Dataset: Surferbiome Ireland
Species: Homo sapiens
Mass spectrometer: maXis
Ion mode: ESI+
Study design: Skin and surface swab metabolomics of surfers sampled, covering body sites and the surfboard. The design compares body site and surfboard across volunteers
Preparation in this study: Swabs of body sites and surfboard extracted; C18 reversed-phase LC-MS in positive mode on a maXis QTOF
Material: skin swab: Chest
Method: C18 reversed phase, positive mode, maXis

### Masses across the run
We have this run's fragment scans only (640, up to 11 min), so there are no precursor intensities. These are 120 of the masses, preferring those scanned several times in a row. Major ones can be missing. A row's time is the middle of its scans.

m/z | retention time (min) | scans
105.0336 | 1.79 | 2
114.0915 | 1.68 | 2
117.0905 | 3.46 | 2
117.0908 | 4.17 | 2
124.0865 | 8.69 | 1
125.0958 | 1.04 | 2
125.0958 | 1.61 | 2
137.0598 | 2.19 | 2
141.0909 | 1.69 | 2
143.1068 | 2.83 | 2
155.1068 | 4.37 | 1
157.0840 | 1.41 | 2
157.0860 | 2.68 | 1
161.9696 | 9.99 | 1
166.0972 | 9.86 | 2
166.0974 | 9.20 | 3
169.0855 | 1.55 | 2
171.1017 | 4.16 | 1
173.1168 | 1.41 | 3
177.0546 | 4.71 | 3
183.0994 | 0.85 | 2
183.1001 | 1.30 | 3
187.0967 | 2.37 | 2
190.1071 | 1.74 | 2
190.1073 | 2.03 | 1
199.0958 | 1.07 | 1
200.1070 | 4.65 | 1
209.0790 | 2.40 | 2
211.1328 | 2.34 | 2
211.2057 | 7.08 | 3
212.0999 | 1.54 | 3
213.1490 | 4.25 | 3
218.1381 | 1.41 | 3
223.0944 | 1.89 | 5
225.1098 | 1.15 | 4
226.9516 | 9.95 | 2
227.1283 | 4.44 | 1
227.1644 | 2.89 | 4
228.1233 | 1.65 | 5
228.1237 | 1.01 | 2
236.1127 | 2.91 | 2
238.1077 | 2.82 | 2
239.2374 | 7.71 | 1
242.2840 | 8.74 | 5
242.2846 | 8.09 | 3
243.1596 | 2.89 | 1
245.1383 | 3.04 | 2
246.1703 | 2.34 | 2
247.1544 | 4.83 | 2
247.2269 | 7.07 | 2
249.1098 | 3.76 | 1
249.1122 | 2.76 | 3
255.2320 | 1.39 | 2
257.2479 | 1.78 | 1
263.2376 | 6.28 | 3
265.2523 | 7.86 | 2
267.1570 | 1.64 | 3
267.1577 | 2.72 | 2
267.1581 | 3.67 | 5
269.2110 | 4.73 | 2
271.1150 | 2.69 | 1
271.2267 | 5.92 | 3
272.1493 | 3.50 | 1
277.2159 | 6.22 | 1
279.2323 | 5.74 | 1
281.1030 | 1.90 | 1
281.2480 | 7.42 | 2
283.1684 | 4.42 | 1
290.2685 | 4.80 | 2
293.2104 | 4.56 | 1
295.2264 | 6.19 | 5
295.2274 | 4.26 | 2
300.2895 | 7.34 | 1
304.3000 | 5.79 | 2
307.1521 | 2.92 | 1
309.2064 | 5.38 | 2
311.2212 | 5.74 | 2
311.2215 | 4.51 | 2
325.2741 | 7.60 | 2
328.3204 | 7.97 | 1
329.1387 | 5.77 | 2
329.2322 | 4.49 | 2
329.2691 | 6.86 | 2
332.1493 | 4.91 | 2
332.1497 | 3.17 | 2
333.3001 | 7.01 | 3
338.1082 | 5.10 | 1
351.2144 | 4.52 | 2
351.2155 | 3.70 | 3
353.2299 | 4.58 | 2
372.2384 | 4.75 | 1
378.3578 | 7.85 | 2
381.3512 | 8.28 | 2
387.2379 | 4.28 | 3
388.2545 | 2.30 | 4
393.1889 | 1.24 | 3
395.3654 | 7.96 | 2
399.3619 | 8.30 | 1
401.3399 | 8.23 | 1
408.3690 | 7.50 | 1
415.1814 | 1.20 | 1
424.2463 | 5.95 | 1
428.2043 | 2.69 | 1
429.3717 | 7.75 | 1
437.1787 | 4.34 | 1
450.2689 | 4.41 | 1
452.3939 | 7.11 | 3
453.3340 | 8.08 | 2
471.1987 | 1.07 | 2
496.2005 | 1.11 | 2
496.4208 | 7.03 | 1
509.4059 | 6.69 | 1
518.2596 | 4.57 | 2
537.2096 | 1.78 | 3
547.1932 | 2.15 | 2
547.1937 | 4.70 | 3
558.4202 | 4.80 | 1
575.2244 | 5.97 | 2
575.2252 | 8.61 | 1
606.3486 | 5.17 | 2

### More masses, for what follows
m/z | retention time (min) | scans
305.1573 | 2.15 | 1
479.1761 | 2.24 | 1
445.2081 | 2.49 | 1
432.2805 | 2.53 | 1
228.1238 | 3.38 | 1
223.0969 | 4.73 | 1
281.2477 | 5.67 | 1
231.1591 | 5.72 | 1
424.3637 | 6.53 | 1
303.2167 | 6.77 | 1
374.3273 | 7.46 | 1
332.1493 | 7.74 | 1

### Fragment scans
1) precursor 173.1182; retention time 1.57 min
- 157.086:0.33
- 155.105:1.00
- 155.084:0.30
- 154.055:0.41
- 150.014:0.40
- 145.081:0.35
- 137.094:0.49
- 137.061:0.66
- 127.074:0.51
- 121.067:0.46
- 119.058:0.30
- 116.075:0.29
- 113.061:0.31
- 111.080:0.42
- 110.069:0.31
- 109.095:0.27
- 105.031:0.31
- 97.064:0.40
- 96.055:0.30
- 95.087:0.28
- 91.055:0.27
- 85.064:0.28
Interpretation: Likely formula C9H16O3 ([M+H]+, ion C9H17O3+).

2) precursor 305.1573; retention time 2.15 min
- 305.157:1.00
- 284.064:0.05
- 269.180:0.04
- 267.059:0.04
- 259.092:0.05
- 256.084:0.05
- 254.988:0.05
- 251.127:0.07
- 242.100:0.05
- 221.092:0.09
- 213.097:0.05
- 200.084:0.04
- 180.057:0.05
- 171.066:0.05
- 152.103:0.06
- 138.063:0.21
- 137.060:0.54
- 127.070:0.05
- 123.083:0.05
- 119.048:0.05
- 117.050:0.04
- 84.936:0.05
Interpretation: [M+Na]+ of C12H26O7, probably Hexaethylene glycol, OCCOCCOCCOCCOCCOCCO. This ion alone may not settle the call. (p = 0.75).
Fragment ions: 305.157 C12H26NaO7+ precursor; 213.097 C7H17O7+ loss of C5H9Na; 137.060 C8H9O2+

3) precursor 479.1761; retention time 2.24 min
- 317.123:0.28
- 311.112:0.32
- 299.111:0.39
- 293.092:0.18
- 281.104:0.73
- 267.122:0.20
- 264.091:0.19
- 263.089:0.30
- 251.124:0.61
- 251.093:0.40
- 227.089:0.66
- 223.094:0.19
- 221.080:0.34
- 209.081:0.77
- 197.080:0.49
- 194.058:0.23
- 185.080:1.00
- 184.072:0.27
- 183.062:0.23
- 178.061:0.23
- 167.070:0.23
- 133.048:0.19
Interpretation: Likely Kelampayoside A, COc1cc(OC2OC(COC3OCC(O)(CO)C3O)C(O)C(O)C2O)cc(OC)c1OC or a close isomer (C20H30O13, [M+H]+). (p = 0.84).
Possible structures for C20H30O13 [M+H]+ (probability): Kelampayoside A, COc1cc(OC2OC(COC3OCC(O)(CO)C3O)C(O)C(O)C2O)cc(OC)c1OC: 23%; COc1cc(OC2OC(COC3OCC(O)C(O)C3O)C(O)C(O)C2O)cc(OC)c1OC: 3%; other: 74%
Fragment ions: 317.123 C14H21O8+ loss of C6H10O5; 311.112 C15H19O7+ loss of C5H12O6; 299.111 C14H19O7+ loss of C6H12O6; 281.104 C14H17O6+ loss of C6H14O7; 267.122 C14H19O5+; 251.093 C13H15O5+; 221.080 C12H13O4+; 209.081 C11H13O4+; 197.080 C10H13O4+; 194.058 C10H10O4+•; 185.080 C9H13O4+; 178.061 C10H10O3+•; 167.070 C9H11O3+

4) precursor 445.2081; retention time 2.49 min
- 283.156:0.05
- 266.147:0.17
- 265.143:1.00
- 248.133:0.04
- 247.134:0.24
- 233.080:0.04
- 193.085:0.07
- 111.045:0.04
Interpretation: [M+H]+ of C21H32O10; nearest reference CC(C=CC1(O)C2(C)COC1(C)CC(OC1OC(CO)C(O)C(O)C1O)C2)=CC(=O)O, or a close isomer.
Fragment ions: 265.143 C15H21O4+ loss of C6H12O6; 247.134 C15H19O3+ loss of C6H14O7; 193.085 C11H13O3+; 111.045 C6H7O2+

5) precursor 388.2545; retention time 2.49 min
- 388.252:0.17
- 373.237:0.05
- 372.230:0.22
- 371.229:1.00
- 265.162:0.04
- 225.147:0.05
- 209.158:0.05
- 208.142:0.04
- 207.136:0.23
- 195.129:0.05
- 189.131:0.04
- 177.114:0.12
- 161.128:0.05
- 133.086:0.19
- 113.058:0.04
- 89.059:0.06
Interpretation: [M+NH4]+ of C16H34O9, probably Octaethylene glycol, OCCOCCOCCOCCOCCOCCOCCOCCO. This scan alone may not settle the call. (p = 0.77).
Possible structures for C16H34O9 [M+NH4]+ (probability): Octaethylene glycol, OCCOCCOCCOCCOCCOCCOCCOCCO: 77%; other: 23%
Fragment ions: 388.252 C16H38NO9+ precursor; 371.229 C16H35O9+ loss of NH3; 177.114 C11H15NO+•; 133.086 C6H13O3+

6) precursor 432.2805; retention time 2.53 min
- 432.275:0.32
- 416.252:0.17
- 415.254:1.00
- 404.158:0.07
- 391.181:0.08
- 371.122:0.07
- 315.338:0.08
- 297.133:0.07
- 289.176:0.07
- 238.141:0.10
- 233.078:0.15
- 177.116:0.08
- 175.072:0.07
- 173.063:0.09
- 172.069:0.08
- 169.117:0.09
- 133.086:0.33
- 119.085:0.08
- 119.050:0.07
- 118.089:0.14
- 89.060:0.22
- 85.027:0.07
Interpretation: Tentatively Nonaethylene glycol, OCCOCCOCCOCCOCCOCCOCCOCCOCCO (C18H38O10, [M+NH4]+). This scan alone may not settle the call. (p = 0.68).
Possible structures for C18H38O10 [M+NH4]+ (probability): Nonaethylene glycol, OCCOCCOCCOCCOCCOCCOCCOCCOCCO: 68%; other: 32%
Fragment ions: 415.254 C18H39O10+ loss of NH3; 133.086 C6H13O3+; 119.085 C9H11+; 119.050 C8H7O+; 89.060 C4H9O2+

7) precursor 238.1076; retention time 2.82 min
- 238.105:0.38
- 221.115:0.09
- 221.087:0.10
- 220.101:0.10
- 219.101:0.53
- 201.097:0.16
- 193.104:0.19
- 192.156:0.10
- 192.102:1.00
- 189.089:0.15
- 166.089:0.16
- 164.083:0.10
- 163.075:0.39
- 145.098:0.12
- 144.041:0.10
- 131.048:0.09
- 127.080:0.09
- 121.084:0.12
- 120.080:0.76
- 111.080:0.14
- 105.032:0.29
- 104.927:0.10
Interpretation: [M+H]+ of C12H15NO4; a weak lead is N-lactoyl-phenylalanine, CC(O)C(=O)NC(Cc1ccccc1)C(=O)O or something close to it. (p = 0.57).
Possible structures for C12H15NO4 [M+H]+ (probability): N-lactoyl-phenylalanine, CC(O)C(=O)NC(Cc1ccccc1)C(=O)O: 43%; 2-[(2-methoxyacetyl)amino]-3-phenylpropanoic acid, COCC(=O)NC(Cc1ccccc1)C(=O)O: 4%; other: 53%
Fragment ions: 238.105 C12H16NO4+ precursor; 192.102 C11H14NO2+ loss of CH2O2; 164.083 C10H12O2+•; 163.075 C10H11O2+ loss of C2H5NO2; 120.080 C8H10N+ loss of C4H6O4; 111.080 C7H11O+ loss of C5H5NO3

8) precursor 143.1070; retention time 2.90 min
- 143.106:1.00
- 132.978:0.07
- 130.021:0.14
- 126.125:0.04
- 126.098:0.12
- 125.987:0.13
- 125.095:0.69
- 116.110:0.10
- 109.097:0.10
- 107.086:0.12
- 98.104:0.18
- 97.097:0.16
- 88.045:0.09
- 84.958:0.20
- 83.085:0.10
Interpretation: Likely formula C8H14O2 ([M+H]+, ion C8H15O2+).

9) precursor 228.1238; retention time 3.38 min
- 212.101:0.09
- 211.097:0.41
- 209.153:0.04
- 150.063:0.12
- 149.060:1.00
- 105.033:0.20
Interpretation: [M+NH4]+ of C11H14O4, probably 2-(2-Hydroxyethoxy)ethyl benzoate, O=C(OCCOCCO)c1ccccc1. (p = 0.80).
Possible structures for C11H14O4 [M+NH4]+ (probability): 2-(2-Hydroxyethoxy)ethyl benzoate, O=C(OCCOCCO)c1ccccc1: 80%; other: 20%
Fragment ions: 211.097 C11H15O4+ loss of NH3; 149.060 C9H9O2+; 105.033 C7H5O+ benzoyl

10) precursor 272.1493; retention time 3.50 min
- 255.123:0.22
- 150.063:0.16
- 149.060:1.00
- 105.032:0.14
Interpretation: [M+NH4]+ of C13H18O5, probably 2-[2-(2-hydroxyethoxy)ethoxy]ethyl benzoate, O=C(OCCOCCOCCO)c1ccccc1. (p = 0.72).
Possible structures for C13H18O5 [M+NH4]+ (probability): 2-[2-(2-hydroxyethoxy)ethoxy]ethyl benzoate, O=C(OCCOCCOCCO)c1ccccc1: 72%; other: 28%
Fragment ions: 255.123 C13H19O5+ loss of NH3; 149.060 C9H9O2+

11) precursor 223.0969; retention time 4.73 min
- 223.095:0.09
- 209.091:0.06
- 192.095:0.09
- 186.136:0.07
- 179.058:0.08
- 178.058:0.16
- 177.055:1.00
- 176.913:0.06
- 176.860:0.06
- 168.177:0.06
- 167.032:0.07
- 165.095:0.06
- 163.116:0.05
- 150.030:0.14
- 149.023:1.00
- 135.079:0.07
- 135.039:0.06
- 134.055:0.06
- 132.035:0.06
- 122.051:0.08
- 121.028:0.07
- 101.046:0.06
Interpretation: [M+H]+ of C12H14O4, probably Diethyl phthalate, CCOC(=O)c1ccccc1C(=O)OCC. This scan alone may not settle the call. (p = 0.80).
Possible structures for C12H14O4 [M+H]+ (probability): Diethyl phthalate, CCOC(=O)c1ccccc1C(=O)OCC: 80%; other: 20%
Fragment ions: 223.095 C12H15O4+ precursor; 177.055 C10H9O3+ loss of C2H6O; 149.023 C8H5O3+ loss of C4H10O; 121.028 C7H5O2+ loss of C5H10O2

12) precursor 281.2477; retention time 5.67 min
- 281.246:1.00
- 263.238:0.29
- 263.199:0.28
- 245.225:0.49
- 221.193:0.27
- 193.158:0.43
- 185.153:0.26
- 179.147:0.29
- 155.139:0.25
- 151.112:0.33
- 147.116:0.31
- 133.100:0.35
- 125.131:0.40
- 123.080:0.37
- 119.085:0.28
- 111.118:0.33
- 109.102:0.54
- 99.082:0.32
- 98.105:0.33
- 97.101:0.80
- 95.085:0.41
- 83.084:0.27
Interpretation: [M+H]+ of FA 18:2, C18H32O2.

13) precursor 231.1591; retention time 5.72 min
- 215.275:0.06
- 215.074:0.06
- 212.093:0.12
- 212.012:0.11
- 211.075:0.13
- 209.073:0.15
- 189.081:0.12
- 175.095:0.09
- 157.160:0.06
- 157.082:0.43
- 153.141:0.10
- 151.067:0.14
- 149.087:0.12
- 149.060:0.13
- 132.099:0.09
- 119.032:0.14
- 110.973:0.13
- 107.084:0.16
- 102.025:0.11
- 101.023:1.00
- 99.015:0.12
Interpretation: [M+H]+ of C12H22O4; a weak lead is Dibutyl succinate, CCCCOC(=O)CCC(=O)OCCCC or something close to it. Much of the strong signal is not assigned to this ion.

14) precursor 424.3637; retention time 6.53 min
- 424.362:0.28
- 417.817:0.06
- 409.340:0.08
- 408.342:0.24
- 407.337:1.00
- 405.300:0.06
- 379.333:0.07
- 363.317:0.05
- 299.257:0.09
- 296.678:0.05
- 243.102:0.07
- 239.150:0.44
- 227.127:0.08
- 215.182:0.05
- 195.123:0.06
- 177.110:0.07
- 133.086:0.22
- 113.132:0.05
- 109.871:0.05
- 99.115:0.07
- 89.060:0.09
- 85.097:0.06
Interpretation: Likely Laureth-5, CCCCCCCCCCCCOCCOCCOCCOCCOCCO or a close isomer (C22H46O6, [M+NH4]+). (p = 0.83). Likely class: Organooxygen compounds.
Fragment ions: 424.362 C22H50NO6+ precursor; 407.337 C22H47O6+ loss of NH3; 239.150 C10H23O6+ loss of C12H27N; 195.123 C8H19O5+; 113.132 C8H17+

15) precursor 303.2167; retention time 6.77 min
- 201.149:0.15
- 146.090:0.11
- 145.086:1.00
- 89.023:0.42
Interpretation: [M+H]+ of C16H30O5, probably dibutyl 2-butoxybutanedioate, CCCCOC(=O)CC(OCCCC)C(=O)OCCCC. (p = 0.71).
Possible structures for C16H30O5 [M+H]+ (probability): dibutyl 2-butoxybutanedioate, CCCCOC(=O)CC(OCCCC)C(=O)OCCCC: 71%; bis(2-methylpropyl) 2-(2-methylpropoxy)butanedioate, CC(C)COC(=O)CC(OCC(C)C)C(=O)OCC(C)C: 3%; other: 26%
Fragment ions: 201.149 C11H21O3+ loss of C5H10O2; 145.086 C7H13O3+ loss of C9H18O2; 89.023 C3H5O3+

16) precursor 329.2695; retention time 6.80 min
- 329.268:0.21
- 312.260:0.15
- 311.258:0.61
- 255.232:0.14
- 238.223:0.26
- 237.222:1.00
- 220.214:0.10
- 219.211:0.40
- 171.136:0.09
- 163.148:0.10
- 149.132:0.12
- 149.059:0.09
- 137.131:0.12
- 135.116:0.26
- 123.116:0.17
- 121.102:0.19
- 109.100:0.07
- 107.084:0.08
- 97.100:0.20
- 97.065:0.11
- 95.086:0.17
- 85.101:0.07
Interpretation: Likely the lipid MG 16:1 (C19H36O4, [M+H]+). (p = 0.76).
Fragment ions: 329.268 C19H37O4+ precursor; 311.258 C19H35O3+ loss of H2O; 255.232 C16H31O2+ loss of C3H6O2; 237.222 C16H29O+ loss of C3H8O3; 219.211 C16H27+; 163.148 C12H19+; 149.132 C11H17+; 135.116 C10H15+; 123.116 C9H15+; 121.102 C9H13+; 97.065 C6H9O+; 95.086 C7H11+; 85.101 C6H13+

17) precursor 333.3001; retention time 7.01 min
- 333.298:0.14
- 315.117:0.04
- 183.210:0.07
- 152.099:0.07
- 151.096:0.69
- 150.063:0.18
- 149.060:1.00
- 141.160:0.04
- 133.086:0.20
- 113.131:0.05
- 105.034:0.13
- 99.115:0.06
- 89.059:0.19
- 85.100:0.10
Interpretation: Likely formula C19H40O4 ([M+H]+, ion C19H41O4+).

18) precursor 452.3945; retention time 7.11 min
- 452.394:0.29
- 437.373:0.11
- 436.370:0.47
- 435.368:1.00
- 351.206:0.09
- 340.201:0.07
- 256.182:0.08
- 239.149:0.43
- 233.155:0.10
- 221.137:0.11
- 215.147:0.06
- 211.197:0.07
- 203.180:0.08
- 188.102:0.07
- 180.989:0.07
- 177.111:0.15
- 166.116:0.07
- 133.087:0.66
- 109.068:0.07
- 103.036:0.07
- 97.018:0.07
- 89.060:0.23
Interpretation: [M+NH4]+ of C24H50O6; a weak lead is CCCCCCCCCCCCCCOCCOCCOCCOCCOCCO or something close to it. (p = 0.61).
Fragment ions: 452.394 C24H54NO6+ precursor; 435.368 C24H51O6+ loss of NH3; 239.149 C10H23O6+; 203.180 C15H23+

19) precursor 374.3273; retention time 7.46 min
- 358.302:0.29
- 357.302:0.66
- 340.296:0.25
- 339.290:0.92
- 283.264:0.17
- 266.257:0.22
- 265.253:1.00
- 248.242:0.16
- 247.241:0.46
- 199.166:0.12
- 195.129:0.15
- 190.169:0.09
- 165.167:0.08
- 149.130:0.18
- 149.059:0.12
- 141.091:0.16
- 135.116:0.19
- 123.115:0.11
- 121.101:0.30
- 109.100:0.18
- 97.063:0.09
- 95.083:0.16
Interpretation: Likely the lipid MG 18:1 (C21H40O4, [M+NH4]+). (p = 0.88).
Fragment ions: 357.302 C21H41O4+ loss of NH3; 339.290 C21H39O3+ loss of H2O + NH3; 283.264 C18H35O2+ loss of C3H9NO2; 265.253 C18H33O+; 247.241 C18H31+; 141.091 C8H13O2+; 135.116 C10H15+; 121.101 C9H13+; 109.100 C8H13+

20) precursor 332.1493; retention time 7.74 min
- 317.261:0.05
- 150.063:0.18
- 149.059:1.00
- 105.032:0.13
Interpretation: [M+NH4]+ of C18H18O5, probably Diethylene glycol dibenzoate, O=C(OCCOCCOC(=O)c1ccccc1)c1ccccc1. This scan alone may not settle the call. (p = 0.73).
Possible structures for C18H18O5 [M+NH4]+ (probability): Diethylene glycol dibenzoate, O=C(OCCOCCOC(=O)c1ccccc1)c1ccccc1: 73%; other: 27%
Fragment ions: 149.059 C9H9O2+ loss of C9H13NO3

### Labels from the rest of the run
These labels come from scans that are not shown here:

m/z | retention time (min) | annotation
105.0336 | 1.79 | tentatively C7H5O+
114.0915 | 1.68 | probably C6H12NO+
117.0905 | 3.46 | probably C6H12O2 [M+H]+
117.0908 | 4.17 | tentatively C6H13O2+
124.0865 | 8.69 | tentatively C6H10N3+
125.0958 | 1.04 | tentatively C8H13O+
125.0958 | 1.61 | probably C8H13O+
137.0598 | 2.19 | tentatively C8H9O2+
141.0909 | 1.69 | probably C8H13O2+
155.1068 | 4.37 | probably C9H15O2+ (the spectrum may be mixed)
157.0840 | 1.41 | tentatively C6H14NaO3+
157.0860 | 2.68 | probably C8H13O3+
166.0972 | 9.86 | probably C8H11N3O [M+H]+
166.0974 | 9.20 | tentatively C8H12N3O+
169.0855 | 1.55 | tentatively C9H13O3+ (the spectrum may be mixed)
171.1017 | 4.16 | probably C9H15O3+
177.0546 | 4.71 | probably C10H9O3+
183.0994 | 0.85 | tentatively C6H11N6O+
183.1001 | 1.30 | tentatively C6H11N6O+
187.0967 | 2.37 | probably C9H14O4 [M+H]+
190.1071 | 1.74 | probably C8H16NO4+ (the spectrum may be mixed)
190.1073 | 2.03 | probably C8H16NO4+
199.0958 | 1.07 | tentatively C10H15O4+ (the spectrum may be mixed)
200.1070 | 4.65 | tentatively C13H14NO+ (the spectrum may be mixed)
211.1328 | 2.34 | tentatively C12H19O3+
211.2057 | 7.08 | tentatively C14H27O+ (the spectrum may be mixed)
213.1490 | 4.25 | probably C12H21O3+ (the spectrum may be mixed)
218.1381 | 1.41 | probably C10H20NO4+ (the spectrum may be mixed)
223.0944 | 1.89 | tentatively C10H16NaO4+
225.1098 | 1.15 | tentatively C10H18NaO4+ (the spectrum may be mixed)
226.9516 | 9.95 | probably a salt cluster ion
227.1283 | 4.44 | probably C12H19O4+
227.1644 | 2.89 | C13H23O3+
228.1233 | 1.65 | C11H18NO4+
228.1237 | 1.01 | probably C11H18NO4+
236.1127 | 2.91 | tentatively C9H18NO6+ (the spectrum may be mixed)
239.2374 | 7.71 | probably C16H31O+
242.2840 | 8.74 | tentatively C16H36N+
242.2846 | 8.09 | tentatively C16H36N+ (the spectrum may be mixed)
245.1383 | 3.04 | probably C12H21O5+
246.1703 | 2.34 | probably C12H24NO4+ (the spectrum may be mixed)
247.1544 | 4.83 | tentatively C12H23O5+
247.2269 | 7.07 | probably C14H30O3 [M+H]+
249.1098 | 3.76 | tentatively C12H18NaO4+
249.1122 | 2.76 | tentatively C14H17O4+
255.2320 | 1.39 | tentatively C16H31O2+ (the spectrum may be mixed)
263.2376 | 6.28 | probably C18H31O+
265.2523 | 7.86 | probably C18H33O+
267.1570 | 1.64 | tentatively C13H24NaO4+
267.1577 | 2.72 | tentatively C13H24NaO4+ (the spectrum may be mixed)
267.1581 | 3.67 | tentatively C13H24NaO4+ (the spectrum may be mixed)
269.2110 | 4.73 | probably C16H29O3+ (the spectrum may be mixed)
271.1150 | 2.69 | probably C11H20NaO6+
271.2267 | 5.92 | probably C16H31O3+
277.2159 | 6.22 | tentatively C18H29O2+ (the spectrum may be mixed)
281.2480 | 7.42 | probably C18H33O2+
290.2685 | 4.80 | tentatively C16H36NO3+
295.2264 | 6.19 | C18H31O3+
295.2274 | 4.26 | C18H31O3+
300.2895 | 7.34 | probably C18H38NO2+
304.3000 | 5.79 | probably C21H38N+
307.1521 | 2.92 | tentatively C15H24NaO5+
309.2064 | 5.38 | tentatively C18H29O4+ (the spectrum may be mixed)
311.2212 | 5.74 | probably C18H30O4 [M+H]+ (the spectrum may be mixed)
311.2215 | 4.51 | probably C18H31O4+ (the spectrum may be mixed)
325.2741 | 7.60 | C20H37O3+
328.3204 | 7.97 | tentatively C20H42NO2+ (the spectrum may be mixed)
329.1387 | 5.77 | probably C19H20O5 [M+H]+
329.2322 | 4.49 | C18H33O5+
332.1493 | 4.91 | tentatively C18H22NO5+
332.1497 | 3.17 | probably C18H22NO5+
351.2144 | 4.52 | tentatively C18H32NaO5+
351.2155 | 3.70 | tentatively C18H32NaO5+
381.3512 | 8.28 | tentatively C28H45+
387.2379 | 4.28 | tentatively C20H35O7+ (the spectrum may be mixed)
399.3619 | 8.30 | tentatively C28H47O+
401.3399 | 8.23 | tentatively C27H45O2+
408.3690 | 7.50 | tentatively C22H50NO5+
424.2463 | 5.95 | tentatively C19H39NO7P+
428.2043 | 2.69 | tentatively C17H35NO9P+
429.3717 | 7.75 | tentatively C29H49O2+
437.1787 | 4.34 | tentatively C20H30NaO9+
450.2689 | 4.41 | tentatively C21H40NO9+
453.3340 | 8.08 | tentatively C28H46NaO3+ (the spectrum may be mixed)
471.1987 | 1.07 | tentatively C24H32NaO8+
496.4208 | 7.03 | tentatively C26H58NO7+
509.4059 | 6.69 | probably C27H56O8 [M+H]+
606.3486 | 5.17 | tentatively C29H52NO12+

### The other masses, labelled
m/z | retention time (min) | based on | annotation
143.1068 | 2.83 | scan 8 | probably C8H14O2 [M+H]+
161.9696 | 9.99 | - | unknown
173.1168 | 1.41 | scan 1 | probably C9H16O3 [M+H]+
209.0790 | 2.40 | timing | probably [M+Na]+ of the molecule that gives 187.0967 (C9H14O4)
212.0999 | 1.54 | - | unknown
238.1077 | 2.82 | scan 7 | tentatively N-lactoyl-phenylalanine or an isomer, C12H15NO4 [M+H]+
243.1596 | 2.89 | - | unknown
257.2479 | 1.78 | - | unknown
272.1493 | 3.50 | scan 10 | likely 2-[2-(2-hydroxyethoxy)ethoxy]ethyl benzoate, C13H18O5 [M+NH4]+, usually a lab contaminant
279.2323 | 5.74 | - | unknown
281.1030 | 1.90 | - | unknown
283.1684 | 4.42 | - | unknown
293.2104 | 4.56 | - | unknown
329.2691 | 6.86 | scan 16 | likely MG 16:1, C19H36O4 [M+H]+
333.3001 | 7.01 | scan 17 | probably C19H40O4 [M+H]+
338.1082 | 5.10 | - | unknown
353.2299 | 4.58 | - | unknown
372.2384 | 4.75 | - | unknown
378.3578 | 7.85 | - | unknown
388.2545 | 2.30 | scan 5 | likely Octaethylene glycol, C16H34O9 [M+NH4]+, usually a lab contaminant
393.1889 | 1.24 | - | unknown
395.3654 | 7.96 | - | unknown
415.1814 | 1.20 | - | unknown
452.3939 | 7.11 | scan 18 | tentatively CCCCCCCCCCCCCCOCCOCCOCCOCCOCCO or an isomer, C24H50O6 [M+NH4]+, usually a lab contaminant
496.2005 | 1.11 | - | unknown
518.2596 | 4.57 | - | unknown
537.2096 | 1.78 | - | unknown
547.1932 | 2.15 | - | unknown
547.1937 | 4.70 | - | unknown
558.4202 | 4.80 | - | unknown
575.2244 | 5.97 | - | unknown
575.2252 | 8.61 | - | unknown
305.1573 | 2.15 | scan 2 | likely Hexaethylene glycol, C12H26O7 [M+Na]+, usually a lab contaminant
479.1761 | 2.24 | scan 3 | likely Kelampayoside A or an isomer, C20H30O13 [M+H]+
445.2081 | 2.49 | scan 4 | tentatively CC(C=CC1(O)C2(C)COC1(C)CC(OC1OC(CO)C(O)C(O)C1O)C2)=CC(=O)O or an isomer, C21H32O10 [M+H]+
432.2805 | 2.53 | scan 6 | tentatively Nonaethylene glycol, C18H38O10 [M+NH4]+, usually a lab contaminant
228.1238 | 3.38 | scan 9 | likely 2-(2-Hydroxyethoxy)ethyl benzoate, C11H14O4 [M+NH4]+, usually a lab contaminant
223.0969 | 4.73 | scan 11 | likely Diethyl phthalate, C12H14O4 [M+H]+, usually a lab contaminant
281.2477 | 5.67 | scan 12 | likely FA 18:2, C18H32O2 [M+H]+
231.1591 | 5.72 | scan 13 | tentatively Dibutyl succinate or an isomer, C12H22O4 [M+H]+ (the spectrum may be mixed), usually a lab contaminant
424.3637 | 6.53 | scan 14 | likely Laureth-5 or an isomer, C22H46O6 [M+NH4]+, usually a lab contaminant
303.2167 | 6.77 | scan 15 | likely dibutyl 2-butoxybutanedioate, C16H30O5 [M+H]+, usually a lab contaminant
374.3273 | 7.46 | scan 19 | likely MG 18:1, C21H40O4 [M+NH4]+
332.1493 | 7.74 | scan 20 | likely Diethylene glycol dibenzoate, C18H18O5 [M+NH4]+, usually a lab contaminant

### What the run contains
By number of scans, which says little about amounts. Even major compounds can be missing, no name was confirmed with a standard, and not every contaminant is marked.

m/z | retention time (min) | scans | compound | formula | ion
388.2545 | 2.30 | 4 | likely Octaethylene glycol, usually a lab contaminant | C16H34O9 | [M+NH4]+
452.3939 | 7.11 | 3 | tentatively CCCCCCCCCCCCCCOCCOCCOCCOCCOCCO or an isomer, usually a lab contaminant | C24H50O6 | [M+NH4]+
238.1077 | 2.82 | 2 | tentatively N-lactoyl-phenylalanine or an isomer | C12H15NO4 | [M+H]+
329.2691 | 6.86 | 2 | likely MG 16:1 | C19H36O4 | [M+H]+
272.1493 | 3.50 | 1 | likely 2-[2-(2-hydroxyethoxy)ethoxy]ethyl benzoate, usually a lab contaminant | C13H18O5 | [M+NH4]+
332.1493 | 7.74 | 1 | likely Diethylene glycol dibenzoate, usually a lab contaminant | C18H18O5 | [M+NH4]+
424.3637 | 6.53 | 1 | likely Laureth-5 or an isomer, usually a lab contaminant | C22H46O6 | [M+NH4]+
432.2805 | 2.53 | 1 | tentatively Nonaethylene glycol, usually a lab contaminant | C18H38O10 | [M+NH4]+
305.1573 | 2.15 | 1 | likely Hexaethylene glycol, usually a lab contaminant | C12H26O7 | [M+Na]+
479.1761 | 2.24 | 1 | likely Kelampayoside A or an isomer | C20H30O13 | [M+H]+
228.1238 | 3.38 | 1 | likely 2-(2-Hydroxyethoxy)ethyl benzoate, usually a lab contaminant | C11H14O4 | [M+NH4]+
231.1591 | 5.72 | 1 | tentatively Dibutyl succinate or an isomer (the spectrum may be mixed), usually a lab contaminant | C12H22O4 | [M+H]+
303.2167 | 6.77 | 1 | likely dibutyl 2-butoxybutanedioate, usually a lab contaminant | C16H30O5 | [M+H]+
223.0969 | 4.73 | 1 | likely Diethyl phthalate, usually a lab contaminant | C12H14O4 | [M+H]+
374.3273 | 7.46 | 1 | likely MG 18:1 | C21H40O4 | [M+NH4]+
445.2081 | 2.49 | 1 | tentatively CC(C=CC1(O)C2(C)COC1(C)CC(OC1OC(CO)C(O)C(O)C1O)C2)=CC(=O)O or an isomer | C21H32O10 | [M+H]+
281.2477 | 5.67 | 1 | likely FA 18:2 | C18H32O2 | [M+H]+